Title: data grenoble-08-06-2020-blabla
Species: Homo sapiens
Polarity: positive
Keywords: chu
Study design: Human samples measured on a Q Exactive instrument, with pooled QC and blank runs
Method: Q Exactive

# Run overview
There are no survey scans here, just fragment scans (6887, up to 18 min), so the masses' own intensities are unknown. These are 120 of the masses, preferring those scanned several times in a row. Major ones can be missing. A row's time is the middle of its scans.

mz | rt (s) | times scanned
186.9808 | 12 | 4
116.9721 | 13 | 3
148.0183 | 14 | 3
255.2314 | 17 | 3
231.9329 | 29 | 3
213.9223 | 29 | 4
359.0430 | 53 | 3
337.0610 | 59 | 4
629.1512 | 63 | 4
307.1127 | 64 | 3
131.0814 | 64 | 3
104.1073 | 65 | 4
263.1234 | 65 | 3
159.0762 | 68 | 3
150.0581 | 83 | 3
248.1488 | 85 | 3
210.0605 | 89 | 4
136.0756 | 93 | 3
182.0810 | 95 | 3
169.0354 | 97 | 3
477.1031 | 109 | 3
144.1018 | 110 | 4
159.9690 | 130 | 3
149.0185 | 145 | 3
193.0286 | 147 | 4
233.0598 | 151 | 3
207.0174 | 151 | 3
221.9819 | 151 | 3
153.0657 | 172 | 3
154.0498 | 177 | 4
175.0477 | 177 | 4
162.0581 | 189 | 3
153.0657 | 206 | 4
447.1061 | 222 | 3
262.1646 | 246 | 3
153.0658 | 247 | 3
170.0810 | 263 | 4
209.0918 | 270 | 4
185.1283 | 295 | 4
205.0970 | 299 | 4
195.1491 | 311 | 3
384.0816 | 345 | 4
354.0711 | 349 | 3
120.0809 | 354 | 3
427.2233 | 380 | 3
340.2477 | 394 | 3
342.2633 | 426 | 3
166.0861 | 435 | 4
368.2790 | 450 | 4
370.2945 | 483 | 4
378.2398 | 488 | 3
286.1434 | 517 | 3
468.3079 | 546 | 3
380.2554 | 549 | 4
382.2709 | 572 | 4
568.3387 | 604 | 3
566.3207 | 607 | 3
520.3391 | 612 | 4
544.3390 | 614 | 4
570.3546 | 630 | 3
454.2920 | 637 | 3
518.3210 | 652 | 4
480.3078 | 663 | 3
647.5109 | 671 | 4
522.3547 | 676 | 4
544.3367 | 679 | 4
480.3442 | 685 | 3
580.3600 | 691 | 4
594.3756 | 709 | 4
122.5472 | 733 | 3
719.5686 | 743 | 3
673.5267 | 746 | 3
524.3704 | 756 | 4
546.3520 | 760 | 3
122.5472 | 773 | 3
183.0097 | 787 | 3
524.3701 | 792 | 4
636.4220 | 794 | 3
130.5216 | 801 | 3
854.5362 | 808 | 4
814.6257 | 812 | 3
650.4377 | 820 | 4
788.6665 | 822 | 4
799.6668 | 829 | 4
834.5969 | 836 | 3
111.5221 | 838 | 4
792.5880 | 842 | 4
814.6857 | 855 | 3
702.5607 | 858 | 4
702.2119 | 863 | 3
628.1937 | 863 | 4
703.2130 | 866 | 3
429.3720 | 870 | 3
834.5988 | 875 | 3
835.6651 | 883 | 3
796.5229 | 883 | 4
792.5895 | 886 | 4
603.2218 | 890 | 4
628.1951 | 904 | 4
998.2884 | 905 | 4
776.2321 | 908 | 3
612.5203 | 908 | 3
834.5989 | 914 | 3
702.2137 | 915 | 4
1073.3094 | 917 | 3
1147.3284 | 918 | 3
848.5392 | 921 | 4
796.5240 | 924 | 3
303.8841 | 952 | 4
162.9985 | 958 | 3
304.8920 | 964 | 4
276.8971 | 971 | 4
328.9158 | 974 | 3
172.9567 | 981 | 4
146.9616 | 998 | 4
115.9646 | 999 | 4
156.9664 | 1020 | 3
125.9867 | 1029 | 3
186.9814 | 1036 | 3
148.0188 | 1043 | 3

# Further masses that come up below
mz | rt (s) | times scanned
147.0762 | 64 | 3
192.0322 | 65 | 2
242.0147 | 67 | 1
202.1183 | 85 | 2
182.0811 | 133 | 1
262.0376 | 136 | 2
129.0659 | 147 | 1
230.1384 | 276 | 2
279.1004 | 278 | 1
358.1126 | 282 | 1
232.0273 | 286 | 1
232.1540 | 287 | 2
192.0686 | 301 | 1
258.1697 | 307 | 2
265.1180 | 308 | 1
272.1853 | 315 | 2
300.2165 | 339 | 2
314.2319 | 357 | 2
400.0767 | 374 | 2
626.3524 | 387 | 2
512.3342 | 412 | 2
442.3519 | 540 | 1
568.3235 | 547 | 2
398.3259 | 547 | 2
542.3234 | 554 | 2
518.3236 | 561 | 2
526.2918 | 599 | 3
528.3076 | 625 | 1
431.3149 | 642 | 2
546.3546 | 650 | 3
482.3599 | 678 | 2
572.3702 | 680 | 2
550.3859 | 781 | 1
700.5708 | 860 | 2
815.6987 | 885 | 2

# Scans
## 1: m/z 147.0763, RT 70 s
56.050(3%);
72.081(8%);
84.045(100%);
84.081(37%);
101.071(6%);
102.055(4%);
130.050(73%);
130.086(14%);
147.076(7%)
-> Putatively Glutamine (C5H10N2O3, [M+H]+): N=C(O)CCC(N)C(=O)O.
Peak formulas, by exact mass:
- 56.050 = C3H6N+
- 84.045 = C4H6NO+
- 101.071 = C4H9N2O+
- 102.055 = C4H8NO2+
- 130.050 = C5H8NO3+
- 147.076 = C5H11N2O3+ precursor

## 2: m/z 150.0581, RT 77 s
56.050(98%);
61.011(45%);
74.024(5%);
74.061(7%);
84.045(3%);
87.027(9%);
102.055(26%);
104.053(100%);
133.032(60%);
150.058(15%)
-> Level 2: Methionine | C5H11NO2S | [M+H]+ | CSCCC(N)C(=O)O Regioisomers cannot be ruled out by MS2. Class: Carboxylic acids and derivatives.
Peak formulas, by exact mass:
- 56.050 = C3H6N+
- 61.011 = C2H5S+
- 74.024 = C2H4NO2+
- 74.061 = C3H8NO+
- 84.045 = C4H6NO+
- 87.027 = C4H7S+
- 102.055 = C4H8NO2+
- 104.053 = C4H10NS+
- 133.032 = C5H9O2S+
- 150.058 = C5H12NO2S+ precursor

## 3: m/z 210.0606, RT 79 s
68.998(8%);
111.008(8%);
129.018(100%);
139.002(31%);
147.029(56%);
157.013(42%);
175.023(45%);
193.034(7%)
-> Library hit: Citric acid; C6H8O7; [M+NH4]+; O=C(O)CC(O)(CC(=O)O)C(=O)O. Belongs to Carboxylic acids and derivatives.
Peak formulas, by exact mass:
- 68.998 = C3HO2+
- 111.008 = C5H3O3+
- 129.018 = C5H5O4+
- 147.029 = C5H7O5+
- 157.013 = C6H5O5+
- 175.023 = C6H7O6+
- 193.034 = C6H9O7+

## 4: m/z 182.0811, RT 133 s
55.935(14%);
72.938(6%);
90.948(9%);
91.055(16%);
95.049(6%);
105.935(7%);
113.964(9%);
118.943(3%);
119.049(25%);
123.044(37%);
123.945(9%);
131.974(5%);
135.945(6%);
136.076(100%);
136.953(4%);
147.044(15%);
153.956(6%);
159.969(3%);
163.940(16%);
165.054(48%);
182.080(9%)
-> Best structure, with high confidence: Tyrosine, NC(Cc1ccc(O)cc1)C(=O)O (C9H11NO3, [M+H]+). Confidence 0.96. Class: Carboxylic acids and derivatives.
Peak formulas, by exact mass:
- 91.055 = C7H7+ benzyl/tropylium
- 95.049 = C6H7O+ (*c1ccc(O)cc1)
- 119.049 = C8H7O+
- 123.044 = C7H7O2+
- 136.076 = C8H10NO+ tyrosine immonium
- 147.044 = C9H7O2+
- 165.054 = C9H9O3+
- 182.080 = C9H12NO3+ precursor
Structure candidates for C9H11NO3 [M+H]+, most likely first:
- Tyrosine, NC(Cc1ccc(O)cc1)C(=O)O: 0.96
- not listed: 0.04

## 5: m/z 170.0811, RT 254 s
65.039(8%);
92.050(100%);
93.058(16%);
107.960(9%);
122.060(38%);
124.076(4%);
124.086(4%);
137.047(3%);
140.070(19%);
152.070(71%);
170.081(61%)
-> [M+H]+ of C8H11NO3, probably (3,4-dimethoxy-2-pyridinyl)methanol, COc1ccnc(CO)c1OC. Confidence 0.72. Class: Pyridines and derivatives.
Peak formulas, by exact mass:
- 65.039 = C5H5+
- 92.050 = C6H6N+
- 93.058 = C6H7N+•
- 122.060 = C7H8NO+
- 140.070 = C7H10NO2+
- 152.070 = C8H10NO2+
- 170.081 = C8H12NO3+ precursor
Structure candidates for C8H11NO3 [M+H]+, most likely first:
- (3,4-dimethoxy-2-pyridinyl)methanol, COc1ccnc(CO)c1OC: 0.72
- not listed: 0.28

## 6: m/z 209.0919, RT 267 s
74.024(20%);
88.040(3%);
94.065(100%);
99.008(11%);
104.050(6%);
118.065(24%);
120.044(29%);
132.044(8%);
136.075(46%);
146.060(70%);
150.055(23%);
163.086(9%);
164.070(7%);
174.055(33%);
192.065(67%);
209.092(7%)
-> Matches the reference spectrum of Kynurenine. Formula C10H12N2O3, ion [M+H]+, structure Nc1ccccc1C(=O)CC(N)C(=O)O.
Peak formulas, by exact mass:
- 74.024 = C2H4NO2+
- 88.040 = C3H6NO2+
- 94.065 = C6H8N+ (*c1ccccc1N)
- 99.008 = C4H3O3+
- 104.050 = C7H6N+
- 118.065 = C8H8N+
- 120.044 = C7H6NO+ (*C(=O)c1ccccc1N)
- 132.044 = C8H6NO+
- 136.075 = C8H10NO+ (*CC(=O)c1ccccc1N)
- 146.060 = C9H8NO+
- 150.055 = C8H8NO2+
- 163.086 = C9H11N2O+
- 164.070 = C9H10NO2+
- 174.055 = C10H8NO2+
- 192.065 = C10H10NO3+
- 209.092 = C10H13N2O3+ precursor

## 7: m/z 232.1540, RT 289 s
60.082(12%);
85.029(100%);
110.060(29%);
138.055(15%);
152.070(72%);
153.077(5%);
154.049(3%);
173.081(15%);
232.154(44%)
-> Level 3: CAR 4:0 | C11H21NO4 | [M+H]+. Branching and the place of the chain on the backbone are not determined.
Peak formulas, by exact mass:
- 60.082 = C3H10N+
- 85.029 = C4H5O2+
- 110.060 = C6H8NO+
- 152.070 = C8H10NO2+
- 173.081 = C8H13O4+
- 232.154 = C11H22NO4+ precursor

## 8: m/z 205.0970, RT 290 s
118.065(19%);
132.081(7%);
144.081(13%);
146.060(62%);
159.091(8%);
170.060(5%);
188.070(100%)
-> Neutral formula C11H12N2O2 ([M+H]+); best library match Tryptophan, SMILES c1[nH]c2ccccc2c1CC(N)C(=O)O. Alternative with the same formula: O=C(O)CNCc1c[nH]c2ccccc12.
Peak formulas, by exact mass:
- 118.065 = C8H8N+
- 132.081 = C9H10N+
- 144.081 = C10H10N+
- 146.060 = C9H8NO+
- 159.091 = C10H11N2+
- 170.060 = C11H8NO+
- 188.070 = C11H10NO2+

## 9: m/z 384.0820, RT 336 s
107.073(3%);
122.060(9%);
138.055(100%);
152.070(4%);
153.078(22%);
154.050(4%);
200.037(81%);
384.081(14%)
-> Pantoprazole, C16H15F2N3O4S, [M+H]+, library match (level 2). SMILES COc1ccnc(CS(=O)c2nc3ccc(OC(F)F)cc3[nH]2)c1OC Stereochemistry is not determined.
Peak formulas, by exact mass:
- 122.060 = C7H8NO+
- 138.055 = C7H8NO2+ (*c1nccc(OC)c1OC)
- 152.070 = C8H10NO2+ (*Cc1nccc(OC)c1OC)
- 153.078 = C8H11NO2+•
- 384.081 = C16H16F2N3O4S+ precursor

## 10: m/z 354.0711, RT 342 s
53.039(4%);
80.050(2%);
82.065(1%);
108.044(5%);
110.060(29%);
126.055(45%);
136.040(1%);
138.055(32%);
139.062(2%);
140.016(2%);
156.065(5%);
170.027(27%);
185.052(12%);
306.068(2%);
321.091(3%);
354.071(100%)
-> Level 3: C15H13F2N3O3S | [M+H]+ | 4'-O-Demethyl pantoprazole sulfide or isomer | COc1c(CSc2nc3ccc(OC(F)F)cc3[nH]2)[nH]ccc1=O.
Peak formulas, by exact mass:
- 53.039 = C4H5+
- 82.065 = C5H8N+
- 108.044 = C6H6NO+
- 110.060 = C6H8NO+
- 126.055 = C6H8NO2+
- 136.040 = C7H6NO2+
- 138.055 = C7H8NO2+
- 170.027 = C7H8NO2S+
- 354.071 = C15H14F2N3O3S+ precursor

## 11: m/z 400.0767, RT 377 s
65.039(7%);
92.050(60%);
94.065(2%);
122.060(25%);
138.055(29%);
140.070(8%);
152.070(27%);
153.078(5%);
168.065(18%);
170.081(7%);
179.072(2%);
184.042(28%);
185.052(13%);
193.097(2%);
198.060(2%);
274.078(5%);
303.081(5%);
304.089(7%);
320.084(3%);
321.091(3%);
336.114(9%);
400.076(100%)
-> [M+H]+ of C16H15F2N3O5S, probably COc1ccnc(CS(=O)(=O)c2nc3ccc(OC(F)F)cc3[nH]2)c1OC. Confidence 0.81.
Peak formulas, by exact mass:
- 92.050 = C6H6N+
- 122.060 = C7H8NO+
- 138.055 = C7H8NO2+ (*c1nccc(OC)c1OC)
- 140.070 = C7H10NO2+ (*c1nccc(OC)c1OC)
- 152.070 = C8H10NO2+ (*Cc1nccc(OC)c1OC)
- 304.089 = C15H16N2O3S+•
- 400.076 = C16H16F2N3O5S+ precursor
Structure candidates for C16H15F2N3O5S [M+H]+, most likely first:
- COc1ccnc(CS(=O)(=O)c2nc3ccc(OC(F)F)cc3[nH]2)c1OC: 0.81
- not listed: 0.19

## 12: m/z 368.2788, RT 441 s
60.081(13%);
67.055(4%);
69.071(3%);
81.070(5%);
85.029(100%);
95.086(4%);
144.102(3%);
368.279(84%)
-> [M+H]+ of CAR 14:2, C21H37NO4 (rule-based lipid annotation).
Peak formulas, by exact mass:
- 60.081 = C3H10N+
- 81.070 = C6H9+
- 85.029 = C4H5O2+
- 368.279 = C21H38NO4+ precursor

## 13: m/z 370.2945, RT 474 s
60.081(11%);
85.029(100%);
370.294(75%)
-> [M+H]+ of CAR 14:1, C21H39NO4 (rule-based lipid annotation). Double-bond position and branching are not determined.
Peak formulas, by exact mass:
- 60.081 = C3H10N+
- 85.029 = C4H5O2+
- 370.294 = C21H40NO4+ precursor

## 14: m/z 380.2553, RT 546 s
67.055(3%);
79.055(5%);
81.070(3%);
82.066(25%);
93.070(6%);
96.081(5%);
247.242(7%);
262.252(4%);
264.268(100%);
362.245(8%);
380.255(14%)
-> SPBP 18:1;O2, C18H38NO5P, [M+H]+ (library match).
Peak formulas, by exact mass:
- 79.055 = C6H7+
- 81.070 = C6H9+
- 82.066 = C5H8N+
- 93.070 = C7H9+
- 96.081 = C6H10N+
- 380.255 = C18H39NO5P+ precursor

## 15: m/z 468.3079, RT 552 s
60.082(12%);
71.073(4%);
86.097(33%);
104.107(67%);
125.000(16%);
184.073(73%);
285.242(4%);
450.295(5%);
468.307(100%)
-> Level 3: LPC 14:0 | C22H46NO7P | [M+H]+.
Peak formulas, by exact mass:
- 60.082 = C3H10N+
- 86.097 = C5H12N+
- 104.107 = C5H14NO+
- 125.000 = C2H6O4P+
- 184.073 = C5H15NO4P+
- 285.242 = C17H33O3+
- 468.307 = C22H47NO7P+ precursor

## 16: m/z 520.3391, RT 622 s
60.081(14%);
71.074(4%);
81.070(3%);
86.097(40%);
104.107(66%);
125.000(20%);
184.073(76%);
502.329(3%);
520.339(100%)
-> LPC 18:2, C26H50NO7P, [M+H]+; lysophosphatidylcholine by its class-specific fragments. The chain is known only by its carbons and double bonds.
Peak formulas, by exact mass:
- 60.081 = C3H10N+
- 86.097 = C5H12N+
- 104.107 = C5H14NO+
- 125.000 = C2H6O4P+
- 184.073 = C5H15NO4P+
- 520.339 = C26H51NO7P+ precursor

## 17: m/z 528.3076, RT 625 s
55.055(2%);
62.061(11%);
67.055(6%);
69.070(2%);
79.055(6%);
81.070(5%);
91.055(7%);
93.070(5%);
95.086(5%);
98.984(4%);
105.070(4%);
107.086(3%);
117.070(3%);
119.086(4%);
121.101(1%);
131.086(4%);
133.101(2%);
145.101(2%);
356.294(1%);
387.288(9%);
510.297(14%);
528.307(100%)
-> [M+H]+ of LPE 22:5, C27H46NO7P (rule-based lipid annotation).
Peak formulas, by exact mass:
- 55.055 = C4H7+
- 62.061 = C2H8NO+
- 67.055 = C5H7+
- 69.070 = C5H9+
- 79.055 = C6H7+
- 81.070 = C6H9+
- 91.055 = C7H7+
- 93.070 = C7H9+
- 95.086 = C7H11+
- 98.984 = H4O4P+
- 105.070 = C8H9+
- 107.086 = C8H11+
- 117.070 = C9H9+
- 119.086 = C9H11+
- 121.101 = C9H13+
- 131.086 = C10H11+
- 133.101 = C10H13+
- 145.101 = C11H13+
- 528.307 = C27H47NO7P+ precursor

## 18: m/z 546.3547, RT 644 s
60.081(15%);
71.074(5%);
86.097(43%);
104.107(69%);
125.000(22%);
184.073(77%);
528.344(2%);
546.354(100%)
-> [M+H]+ of LPC 20:3, C28H52NO7P (rule-based lipid annotation).
Peak formulas, by exact mass:
- 60.081 = C3H10N+
- 86.097 = C5H12N+
- 104.107 = C5H14NO+
- 125.000 = C2H6O4P+
- 184.073 = C5H15NO4P+
- 546.354 = C28H53NO7P+ precursor

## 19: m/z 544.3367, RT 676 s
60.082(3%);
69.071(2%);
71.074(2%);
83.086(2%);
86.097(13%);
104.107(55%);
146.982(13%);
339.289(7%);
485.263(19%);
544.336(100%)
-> LPC 18:1, C26H52NO7P, [M+Na]+ (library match). Double-bond position and branching are not determined.
Peak formulas, by exact mass:
- 83.086 = C6H11+
- 86.097 = C5H12N+
- 104.107 = C5H14NO+
- 146.982 = C2H5NaO4P+
- 339.289 = C19H40NaO3+
- 544.336 = C26H52NNaO7P+ precursor

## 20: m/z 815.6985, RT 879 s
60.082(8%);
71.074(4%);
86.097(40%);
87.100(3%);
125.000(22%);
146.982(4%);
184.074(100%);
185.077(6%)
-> Lipid SM 42:1;O2 (C47H95N2O6P, [M+H]+); chains and positions are not fixed. Confidence 0.94.
Peak formulas, by exact mass:
- 60.082 = C3H10N+
- 86.097 = C5H12N+
- 125.000 = C2H6O4P+
- 184.074 = C5H15NO4P+

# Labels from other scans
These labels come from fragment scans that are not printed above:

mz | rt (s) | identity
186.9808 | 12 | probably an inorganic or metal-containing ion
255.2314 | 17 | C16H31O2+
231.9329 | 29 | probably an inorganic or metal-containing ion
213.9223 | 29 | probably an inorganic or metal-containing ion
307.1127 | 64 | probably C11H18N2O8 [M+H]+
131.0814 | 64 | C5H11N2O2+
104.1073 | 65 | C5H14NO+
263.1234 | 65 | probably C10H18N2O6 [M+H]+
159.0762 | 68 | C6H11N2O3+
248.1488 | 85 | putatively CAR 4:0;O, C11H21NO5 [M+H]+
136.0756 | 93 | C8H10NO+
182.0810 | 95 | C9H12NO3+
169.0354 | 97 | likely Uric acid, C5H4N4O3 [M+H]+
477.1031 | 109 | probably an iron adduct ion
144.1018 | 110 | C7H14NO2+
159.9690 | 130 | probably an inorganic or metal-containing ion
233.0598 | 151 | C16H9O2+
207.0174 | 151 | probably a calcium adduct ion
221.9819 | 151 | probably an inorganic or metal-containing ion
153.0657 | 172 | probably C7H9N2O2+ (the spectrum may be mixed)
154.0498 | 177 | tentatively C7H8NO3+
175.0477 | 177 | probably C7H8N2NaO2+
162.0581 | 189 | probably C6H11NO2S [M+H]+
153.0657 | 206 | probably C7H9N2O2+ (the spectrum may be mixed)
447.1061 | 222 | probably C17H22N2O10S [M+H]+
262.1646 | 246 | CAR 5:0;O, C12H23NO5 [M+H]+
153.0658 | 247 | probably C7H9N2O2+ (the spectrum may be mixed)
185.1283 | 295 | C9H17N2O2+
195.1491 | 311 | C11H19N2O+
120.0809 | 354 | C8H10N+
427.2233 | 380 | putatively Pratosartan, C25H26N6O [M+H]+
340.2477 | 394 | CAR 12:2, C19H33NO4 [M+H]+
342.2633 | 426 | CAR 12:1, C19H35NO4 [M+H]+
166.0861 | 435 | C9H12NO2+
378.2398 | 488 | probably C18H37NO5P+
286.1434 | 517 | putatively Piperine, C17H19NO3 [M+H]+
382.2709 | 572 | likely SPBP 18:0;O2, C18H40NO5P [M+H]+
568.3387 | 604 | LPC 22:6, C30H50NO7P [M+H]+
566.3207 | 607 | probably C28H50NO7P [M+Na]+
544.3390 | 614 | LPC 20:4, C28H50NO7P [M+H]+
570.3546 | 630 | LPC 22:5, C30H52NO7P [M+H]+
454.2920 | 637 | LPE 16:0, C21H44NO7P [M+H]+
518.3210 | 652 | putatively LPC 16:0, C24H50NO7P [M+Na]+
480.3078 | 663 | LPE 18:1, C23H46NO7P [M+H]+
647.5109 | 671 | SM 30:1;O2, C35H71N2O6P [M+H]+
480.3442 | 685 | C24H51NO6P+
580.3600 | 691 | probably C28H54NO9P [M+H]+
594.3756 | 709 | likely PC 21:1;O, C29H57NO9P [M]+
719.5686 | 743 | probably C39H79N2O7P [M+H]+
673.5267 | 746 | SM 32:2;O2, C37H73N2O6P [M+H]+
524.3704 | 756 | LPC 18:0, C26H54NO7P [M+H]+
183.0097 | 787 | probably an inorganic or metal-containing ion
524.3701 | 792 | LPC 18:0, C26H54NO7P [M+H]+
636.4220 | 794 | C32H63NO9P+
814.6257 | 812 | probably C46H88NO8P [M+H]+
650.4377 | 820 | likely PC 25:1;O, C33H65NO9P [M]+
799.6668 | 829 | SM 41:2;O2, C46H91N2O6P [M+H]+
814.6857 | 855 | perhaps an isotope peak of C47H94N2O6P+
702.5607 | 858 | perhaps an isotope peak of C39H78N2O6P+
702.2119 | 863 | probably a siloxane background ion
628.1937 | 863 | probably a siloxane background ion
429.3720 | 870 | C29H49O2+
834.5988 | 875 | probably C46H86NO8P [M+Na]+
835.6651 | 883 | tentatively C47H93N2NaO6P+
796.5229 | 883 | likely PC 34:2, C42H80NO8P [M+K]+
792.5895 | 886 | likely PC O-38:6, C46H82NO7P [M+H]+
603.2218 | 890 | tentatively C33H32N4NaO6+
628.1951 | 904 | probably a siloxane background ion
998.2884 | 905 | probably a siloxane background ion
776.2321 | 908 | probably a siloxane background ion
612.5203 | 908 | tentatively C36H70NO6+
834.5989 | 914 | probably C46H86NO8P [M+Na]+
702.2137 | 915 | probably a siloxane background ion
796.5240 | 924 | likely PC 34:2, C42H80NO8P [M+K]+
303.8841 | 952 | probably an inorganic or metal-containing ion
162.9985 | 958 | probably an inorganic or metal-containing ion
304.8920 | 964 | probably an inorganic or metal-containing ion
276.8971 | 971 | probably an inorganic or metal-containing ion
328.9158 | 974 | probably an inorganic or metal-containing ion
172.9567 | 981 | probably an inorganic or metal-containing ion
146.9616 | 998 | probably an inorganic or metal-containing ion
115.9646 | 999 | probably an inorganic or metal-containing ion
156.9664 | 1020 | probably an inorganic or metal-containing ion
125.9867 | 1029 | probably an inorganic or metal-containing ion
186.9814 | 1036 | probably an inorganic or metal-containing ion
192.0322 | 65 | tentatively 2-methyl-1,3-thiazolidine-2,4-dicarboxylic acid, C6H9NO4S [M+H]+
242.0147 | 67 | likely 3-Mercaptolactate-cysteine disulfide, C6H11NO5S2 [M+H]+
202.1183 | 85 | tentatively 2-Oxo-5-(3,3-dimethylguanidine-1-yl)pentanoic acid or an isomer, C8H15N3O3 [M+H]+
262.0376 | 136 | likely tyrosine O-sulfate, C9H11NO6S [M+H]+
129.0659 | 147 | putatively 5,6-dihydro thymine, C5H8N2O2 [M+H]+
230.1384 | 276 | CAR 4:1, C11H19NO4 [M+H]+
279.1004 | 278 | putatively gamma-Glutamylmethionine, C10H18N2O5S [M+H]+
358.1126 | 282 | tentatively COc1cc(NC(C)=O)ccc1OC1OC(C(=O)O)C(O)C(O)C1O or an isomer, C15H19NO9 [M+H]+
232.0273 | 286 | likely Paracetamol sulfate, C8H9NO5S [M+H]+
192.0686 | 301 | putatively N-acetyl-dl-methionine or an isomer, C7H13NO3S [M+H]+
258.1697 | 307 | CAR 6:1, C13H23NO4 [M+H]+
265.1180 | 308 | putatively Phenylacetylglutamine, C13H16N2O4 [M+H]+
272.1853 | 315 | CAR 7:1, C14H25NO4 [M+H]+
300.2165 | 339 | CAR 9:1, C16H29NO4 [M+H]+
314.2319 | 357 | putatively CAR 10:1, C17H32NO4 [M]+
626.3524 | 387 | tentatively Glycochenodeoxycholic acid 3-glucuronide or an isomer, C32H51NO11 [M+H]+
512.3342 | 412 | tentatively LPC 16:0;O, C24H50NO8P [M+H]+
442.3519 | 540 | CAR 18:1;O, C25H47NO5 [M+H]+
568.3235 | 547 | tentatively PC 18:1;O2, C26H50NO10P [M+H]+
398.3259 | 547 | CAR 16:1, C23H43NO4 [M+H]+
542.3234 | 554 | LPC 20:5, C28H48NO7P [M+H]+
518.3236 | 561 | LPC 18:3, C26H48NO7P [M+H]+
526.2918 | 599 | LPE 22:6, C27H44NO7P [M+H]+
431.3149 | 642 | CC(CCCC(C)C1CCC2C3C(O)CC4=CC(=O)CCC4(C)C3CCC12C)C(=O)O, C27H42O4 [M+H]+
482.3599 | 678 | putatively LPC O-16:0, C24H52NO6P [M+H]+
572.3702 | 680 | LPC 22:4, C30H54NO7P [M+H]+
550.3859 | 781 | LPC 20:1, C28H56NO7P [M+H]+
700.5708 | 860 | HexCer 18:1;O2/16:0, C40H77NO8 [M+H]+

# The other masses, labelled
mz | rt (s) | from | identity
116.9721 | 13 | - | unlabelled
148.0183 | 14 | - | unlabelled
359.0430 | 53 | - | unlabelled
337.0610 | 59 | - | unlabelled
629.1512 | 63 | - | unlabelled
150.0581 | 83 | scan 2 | putatively Methionine, C5H11NO2S [M+H]+
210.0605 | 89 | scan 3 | putatively Citric acid, C6H8O7 [M+NH4]+
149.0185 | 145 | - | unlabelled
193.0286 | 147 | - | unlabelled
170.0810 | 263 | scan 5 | likely (3,4-dimethoxy-2-pyridinyl)methanol, C8H11NO3 [M+H]+
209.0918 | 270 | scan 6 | putatively Kynurenine, C10H12N2O3 [M+H]+
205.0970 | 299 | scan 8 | putatively Tryptophan or an isomer, C11H12N2O2 [M+H]+
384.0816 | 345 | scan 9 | putatively Pantoprazole, C16H15F2N3O4S [M+H]+
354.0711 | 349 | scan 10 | tentatively 4'-O-Demethyl pantoprazole sulfide or an isomer, C15H13F2N3O3S [M+H]+
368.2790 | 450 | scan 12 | CAR 14:2, C21H37NO4 [M+H]+
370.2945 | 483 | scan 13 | CAR 14:1, C21H39NO4 [M+H]+
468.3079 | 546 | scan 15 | LPC 14:0, C22H46NO7P [M+H]+
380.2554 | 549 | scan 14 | putatively SPBP 18:1;O2, C18H38NO5P [M+H]+
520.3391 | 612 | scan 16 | LPC 18:2, C26H50NO7P [M+H]+
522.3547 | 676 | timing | probably [M+H]+ of the molecule that gives 544.3367 (putatively LPC 18:1)
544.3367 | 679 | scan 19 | putatively LPC 18:1, C26H52NO7P [M+Na]+
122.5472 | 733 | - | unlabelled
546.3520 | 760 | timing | probably [M+Na]+ of the molecule that gives 524.3704 (LPC 18:0)
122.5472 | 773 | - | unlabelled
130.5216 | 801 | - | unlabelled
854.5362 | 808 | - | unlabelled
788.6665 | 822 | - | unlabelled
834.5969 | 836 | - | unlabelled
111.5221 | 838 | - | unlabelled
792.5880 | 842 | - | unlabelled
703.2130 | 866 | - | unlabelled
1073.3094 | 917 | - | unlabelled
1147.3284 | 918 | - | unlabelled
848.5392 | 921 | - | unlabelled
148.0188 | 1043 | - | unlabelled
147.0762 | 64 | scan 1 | putatively Glutamine, C5H10N2O3 [M+H]+
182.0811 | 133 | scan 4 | Tyrosine, C9H11NO3 [M+H]+
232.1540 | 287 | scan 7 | CAR 4:0, C11H21NO4 [M+H]+
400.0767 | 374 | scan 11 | likely COc1ccnc(CS(=O)(=O)c2nc3ccc(OC(F)F)cc3[nH]2)c1OC, C16H15F2N3O5S [M+H]+
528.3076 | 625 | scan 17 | LPE 22:5, C27H46NO7P [M+H]+
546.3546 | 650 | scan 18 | LPC 20:3, C28H52NO7P [M+H]+
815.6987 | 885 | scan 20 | SM 42:1;O2, C47H95N2O6P [M+H]+

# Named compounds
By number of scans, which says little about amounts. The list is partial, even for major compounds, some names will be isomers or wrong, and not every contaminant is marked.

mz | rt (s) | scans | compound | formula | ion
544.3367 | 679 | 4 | putatively LPC 18:1 | C26H52NO7P | [M+Na]+
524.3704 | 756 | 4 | LPC 18:0 | C26H54NO7P | [M+H]+
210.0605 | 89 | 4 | putatively Citric acid | C6H8O7 | [M+NH4]+
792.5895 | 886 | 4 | likely PC O-38:6 | C46H82NO7P | [M+H]+
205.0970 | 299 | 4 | putatively Tryptophan or an isomer | C11H12N2O2 | [M+H]+
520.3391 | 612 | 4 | LPC 18:2 | C26H50NO7P | [M+H]+
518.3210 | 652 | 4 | putatively LPC 16:0 | C24H50NO7P | [M+Na]+
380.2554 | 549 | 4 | putatively SPBP 18:1;O2 | C18H38NO5P | [M+H]+
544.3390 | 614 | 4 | LPC 20:4 | C28H50NO7P | [M+H]+
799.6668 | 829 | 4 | SM 41:2;O2 | C46H91N2O6P | [M+H]+
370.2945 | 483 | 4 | CAR 14:1 | C21H39NO4 | [M+H]+
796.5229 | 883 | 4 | likely PC 34:2 | C42H80NO8P | [M+K]+
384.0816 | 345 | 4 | putatively Pantoprazole | C16H15F2N3O4S | [M+H]+
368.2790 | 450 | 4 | CAR 14:2 | C21H37NO4 | [M+H]+
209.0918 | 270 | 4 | putatively Kynurenine | C10H12N2O3 | [M+H]+
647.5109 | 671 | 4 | SM 30:1;O2 | C35H71N2O6P | [M+H]+
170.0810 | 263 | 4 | likely (3,4-dimethoxy-2-pyridinyl)methanol | C8H11NO3 | [M+H]+
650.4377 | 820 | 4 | likely PC 25:1;O | C33H65NO9P | [M]+
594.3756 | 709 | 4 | likely PC 21:1;O | C29H57NO9P | [M]+
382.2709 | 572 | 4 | likely SPBP 18:0;O2 | C18H40NO5P | [M+H]+
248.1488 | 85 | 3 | putatively CAR 4:0;O | C11H21NO5 | [M+H]+
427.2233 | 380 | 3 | putatively Pratosartan | C25H26N6O | [M+H]+
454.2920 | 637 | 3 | LPE 16:0 | C21H44NO7P | [M+H]+
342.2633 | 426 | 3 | CAR 12:1 | C19H35NO4 | [M+H]+
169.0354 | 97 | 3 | likely Uric acid | C5H4N4O3 | [M+H]+
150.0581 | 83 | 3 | putatively Methionine | C5H11NO2S | [M+H]+
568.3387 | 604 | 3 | LPC 22:6 | C30H50NO7P | [M+H]+
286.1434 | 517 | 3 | putatively Piperine | C17H19NO3 | [M+H]+
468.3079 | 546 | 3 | LPC 14:0 | C22H46NO7P | [M+H]+
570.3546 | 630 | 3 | LPC 22:5 | C30H52NO7P | [M+H]+
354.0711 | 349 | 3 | tentatively 4'-O-Demethyl pantoprazole sulfide or an isomer | C15H13F2N3O3S | [M+H]+
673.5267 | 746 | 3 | SM 32:2;O2 | C37H73N2O6P | [M+H]+
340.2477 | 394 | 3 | CAR 12:2 | C19H33NO4 | [M+H]+
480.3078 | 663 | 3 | LPE 18:1 | C23H46NO7P | [M+H]+
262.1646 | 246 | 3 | CAR 5:0;O | C12H23NO5 | [M+H]+
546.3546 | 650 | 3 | LPC 20:3 | C28H52NO7P | [M+H]+
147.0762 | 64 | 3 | putatively Glutamine | C5H10N2O3 | [M+H]+
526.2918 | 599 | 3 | LPE 22:6 | C27H44NO7P | [M+H]+
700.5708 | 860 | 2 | HexCer 18:1;O2/16:0 | C40H77NO8 | [M+H]+
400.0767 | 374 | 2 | likely COc1ccnc(CS(=O)(=O)c2nc3ccc(OC(F)F)cc3[nH]2)c1OC | C16H15F2N3O5S | [M+H]+
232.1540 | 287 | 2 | CAR 4:0 | C11H21NO4 | [M+H]+
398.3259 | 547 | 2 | CAR 16:1 | C23H43NO4 | [M+H]+
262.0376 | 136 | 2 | likely tyrosine O-sulfate | C9H11NO6S | [M+H]+
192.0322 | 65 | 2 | tentatively 2-methyl-1,3-thiazolidine-2,4-dicarboxylic acid | C6H9NO4S | [M+H]+
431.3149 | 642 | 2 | CC(CCCC(C)C1CCC2C3C(O)CC4=CC(=O)CCC4(C)C3CCC12C)C(=O)O | C27H42O4 | [M+H]+
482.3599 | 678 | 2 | putatively LPC O-16:0 | C24H52NO6P | [M+H]+
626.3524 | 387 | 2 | tentatively Glycochenodeoxycholic acid 3-glucuronide or an isomer | C32H51NO11 | [M+H]+
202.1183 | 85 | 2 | tentatively 2-Oxo-5-(3,3-dimethylguanidine-1-yl)pentanoic acid or an isomer | C8H15N3O3 | [M+H]+
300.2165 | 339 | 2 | CAR 9:1 | C16H29NO4 | [M+H]+
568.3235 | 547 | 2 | tentatively PC 18:1;O2 | C26H50NO10P | [M+H]+
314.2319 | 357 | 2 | putatively CAR 10:1 | C17H32NO4 | [M]+
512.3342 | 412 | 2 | tentatively LPC 16:0;O | C24H50NO8P | [M+H]+
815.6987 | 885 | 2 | SM 42:1;O2 | C47H95N2O6P | [M+H]+
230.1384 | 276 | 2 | CAR 4:1 | C11H19NO4 | [M+H]+
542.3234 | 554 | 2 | LPC 20:5 | C28H48NO7P | [M+H]+
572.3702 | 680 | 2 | LPC 22:4 | C30H54NO7P | [M+H]+
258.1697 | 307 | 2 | CAR 6:1 | C13H23NO4 | [M+H]+
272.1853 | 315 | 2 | CAR 7:1 | C14H25NO4 | [M+H]+
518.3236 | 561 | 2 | LPC 18:3 | C26H48NO7P | [M+H]+
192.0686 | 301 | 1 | putatively N-acetyl-dl-methionine or an isomer | C7H13NO3S | [M+H]+
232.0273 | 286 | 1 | likely Paracetamol sulfate | C8H9NO5S | [M+H]+
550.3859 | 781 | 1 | LPC 20:1 | C28H56NO7P | [M+H]+
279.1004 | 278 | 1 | putatively gamma-Glutamylmethionine | C10H18N2O5S | [M+H]+
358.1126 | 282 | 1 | tentatively COc1cc(NC(C)=O)ccc1OC1OC(C(=O)O)C(O)C(O)C1O or an isomer | C15H19NO9 | [M+H]+
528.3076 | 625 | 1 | LPE 22:5 | C27H46NO7P | [M+H]+
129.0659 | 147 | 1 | putatively 5,6-dihydro thymine | C5H8N2O2 | [M+H]+
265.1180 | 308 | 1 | putatively Phenylacetylglutamine | C13H16N2O4 | [M+H]+
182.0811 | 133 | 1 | Tyrosine | C9H11NO3 | [M+H]+
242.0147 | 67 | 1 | likely 3-Mercaptolactate-cysteine disulfide | C6H11NO5S2 | [M+H]+
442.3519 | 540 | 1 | CAR 18:1;O | C25H47NO5 | [M+H]+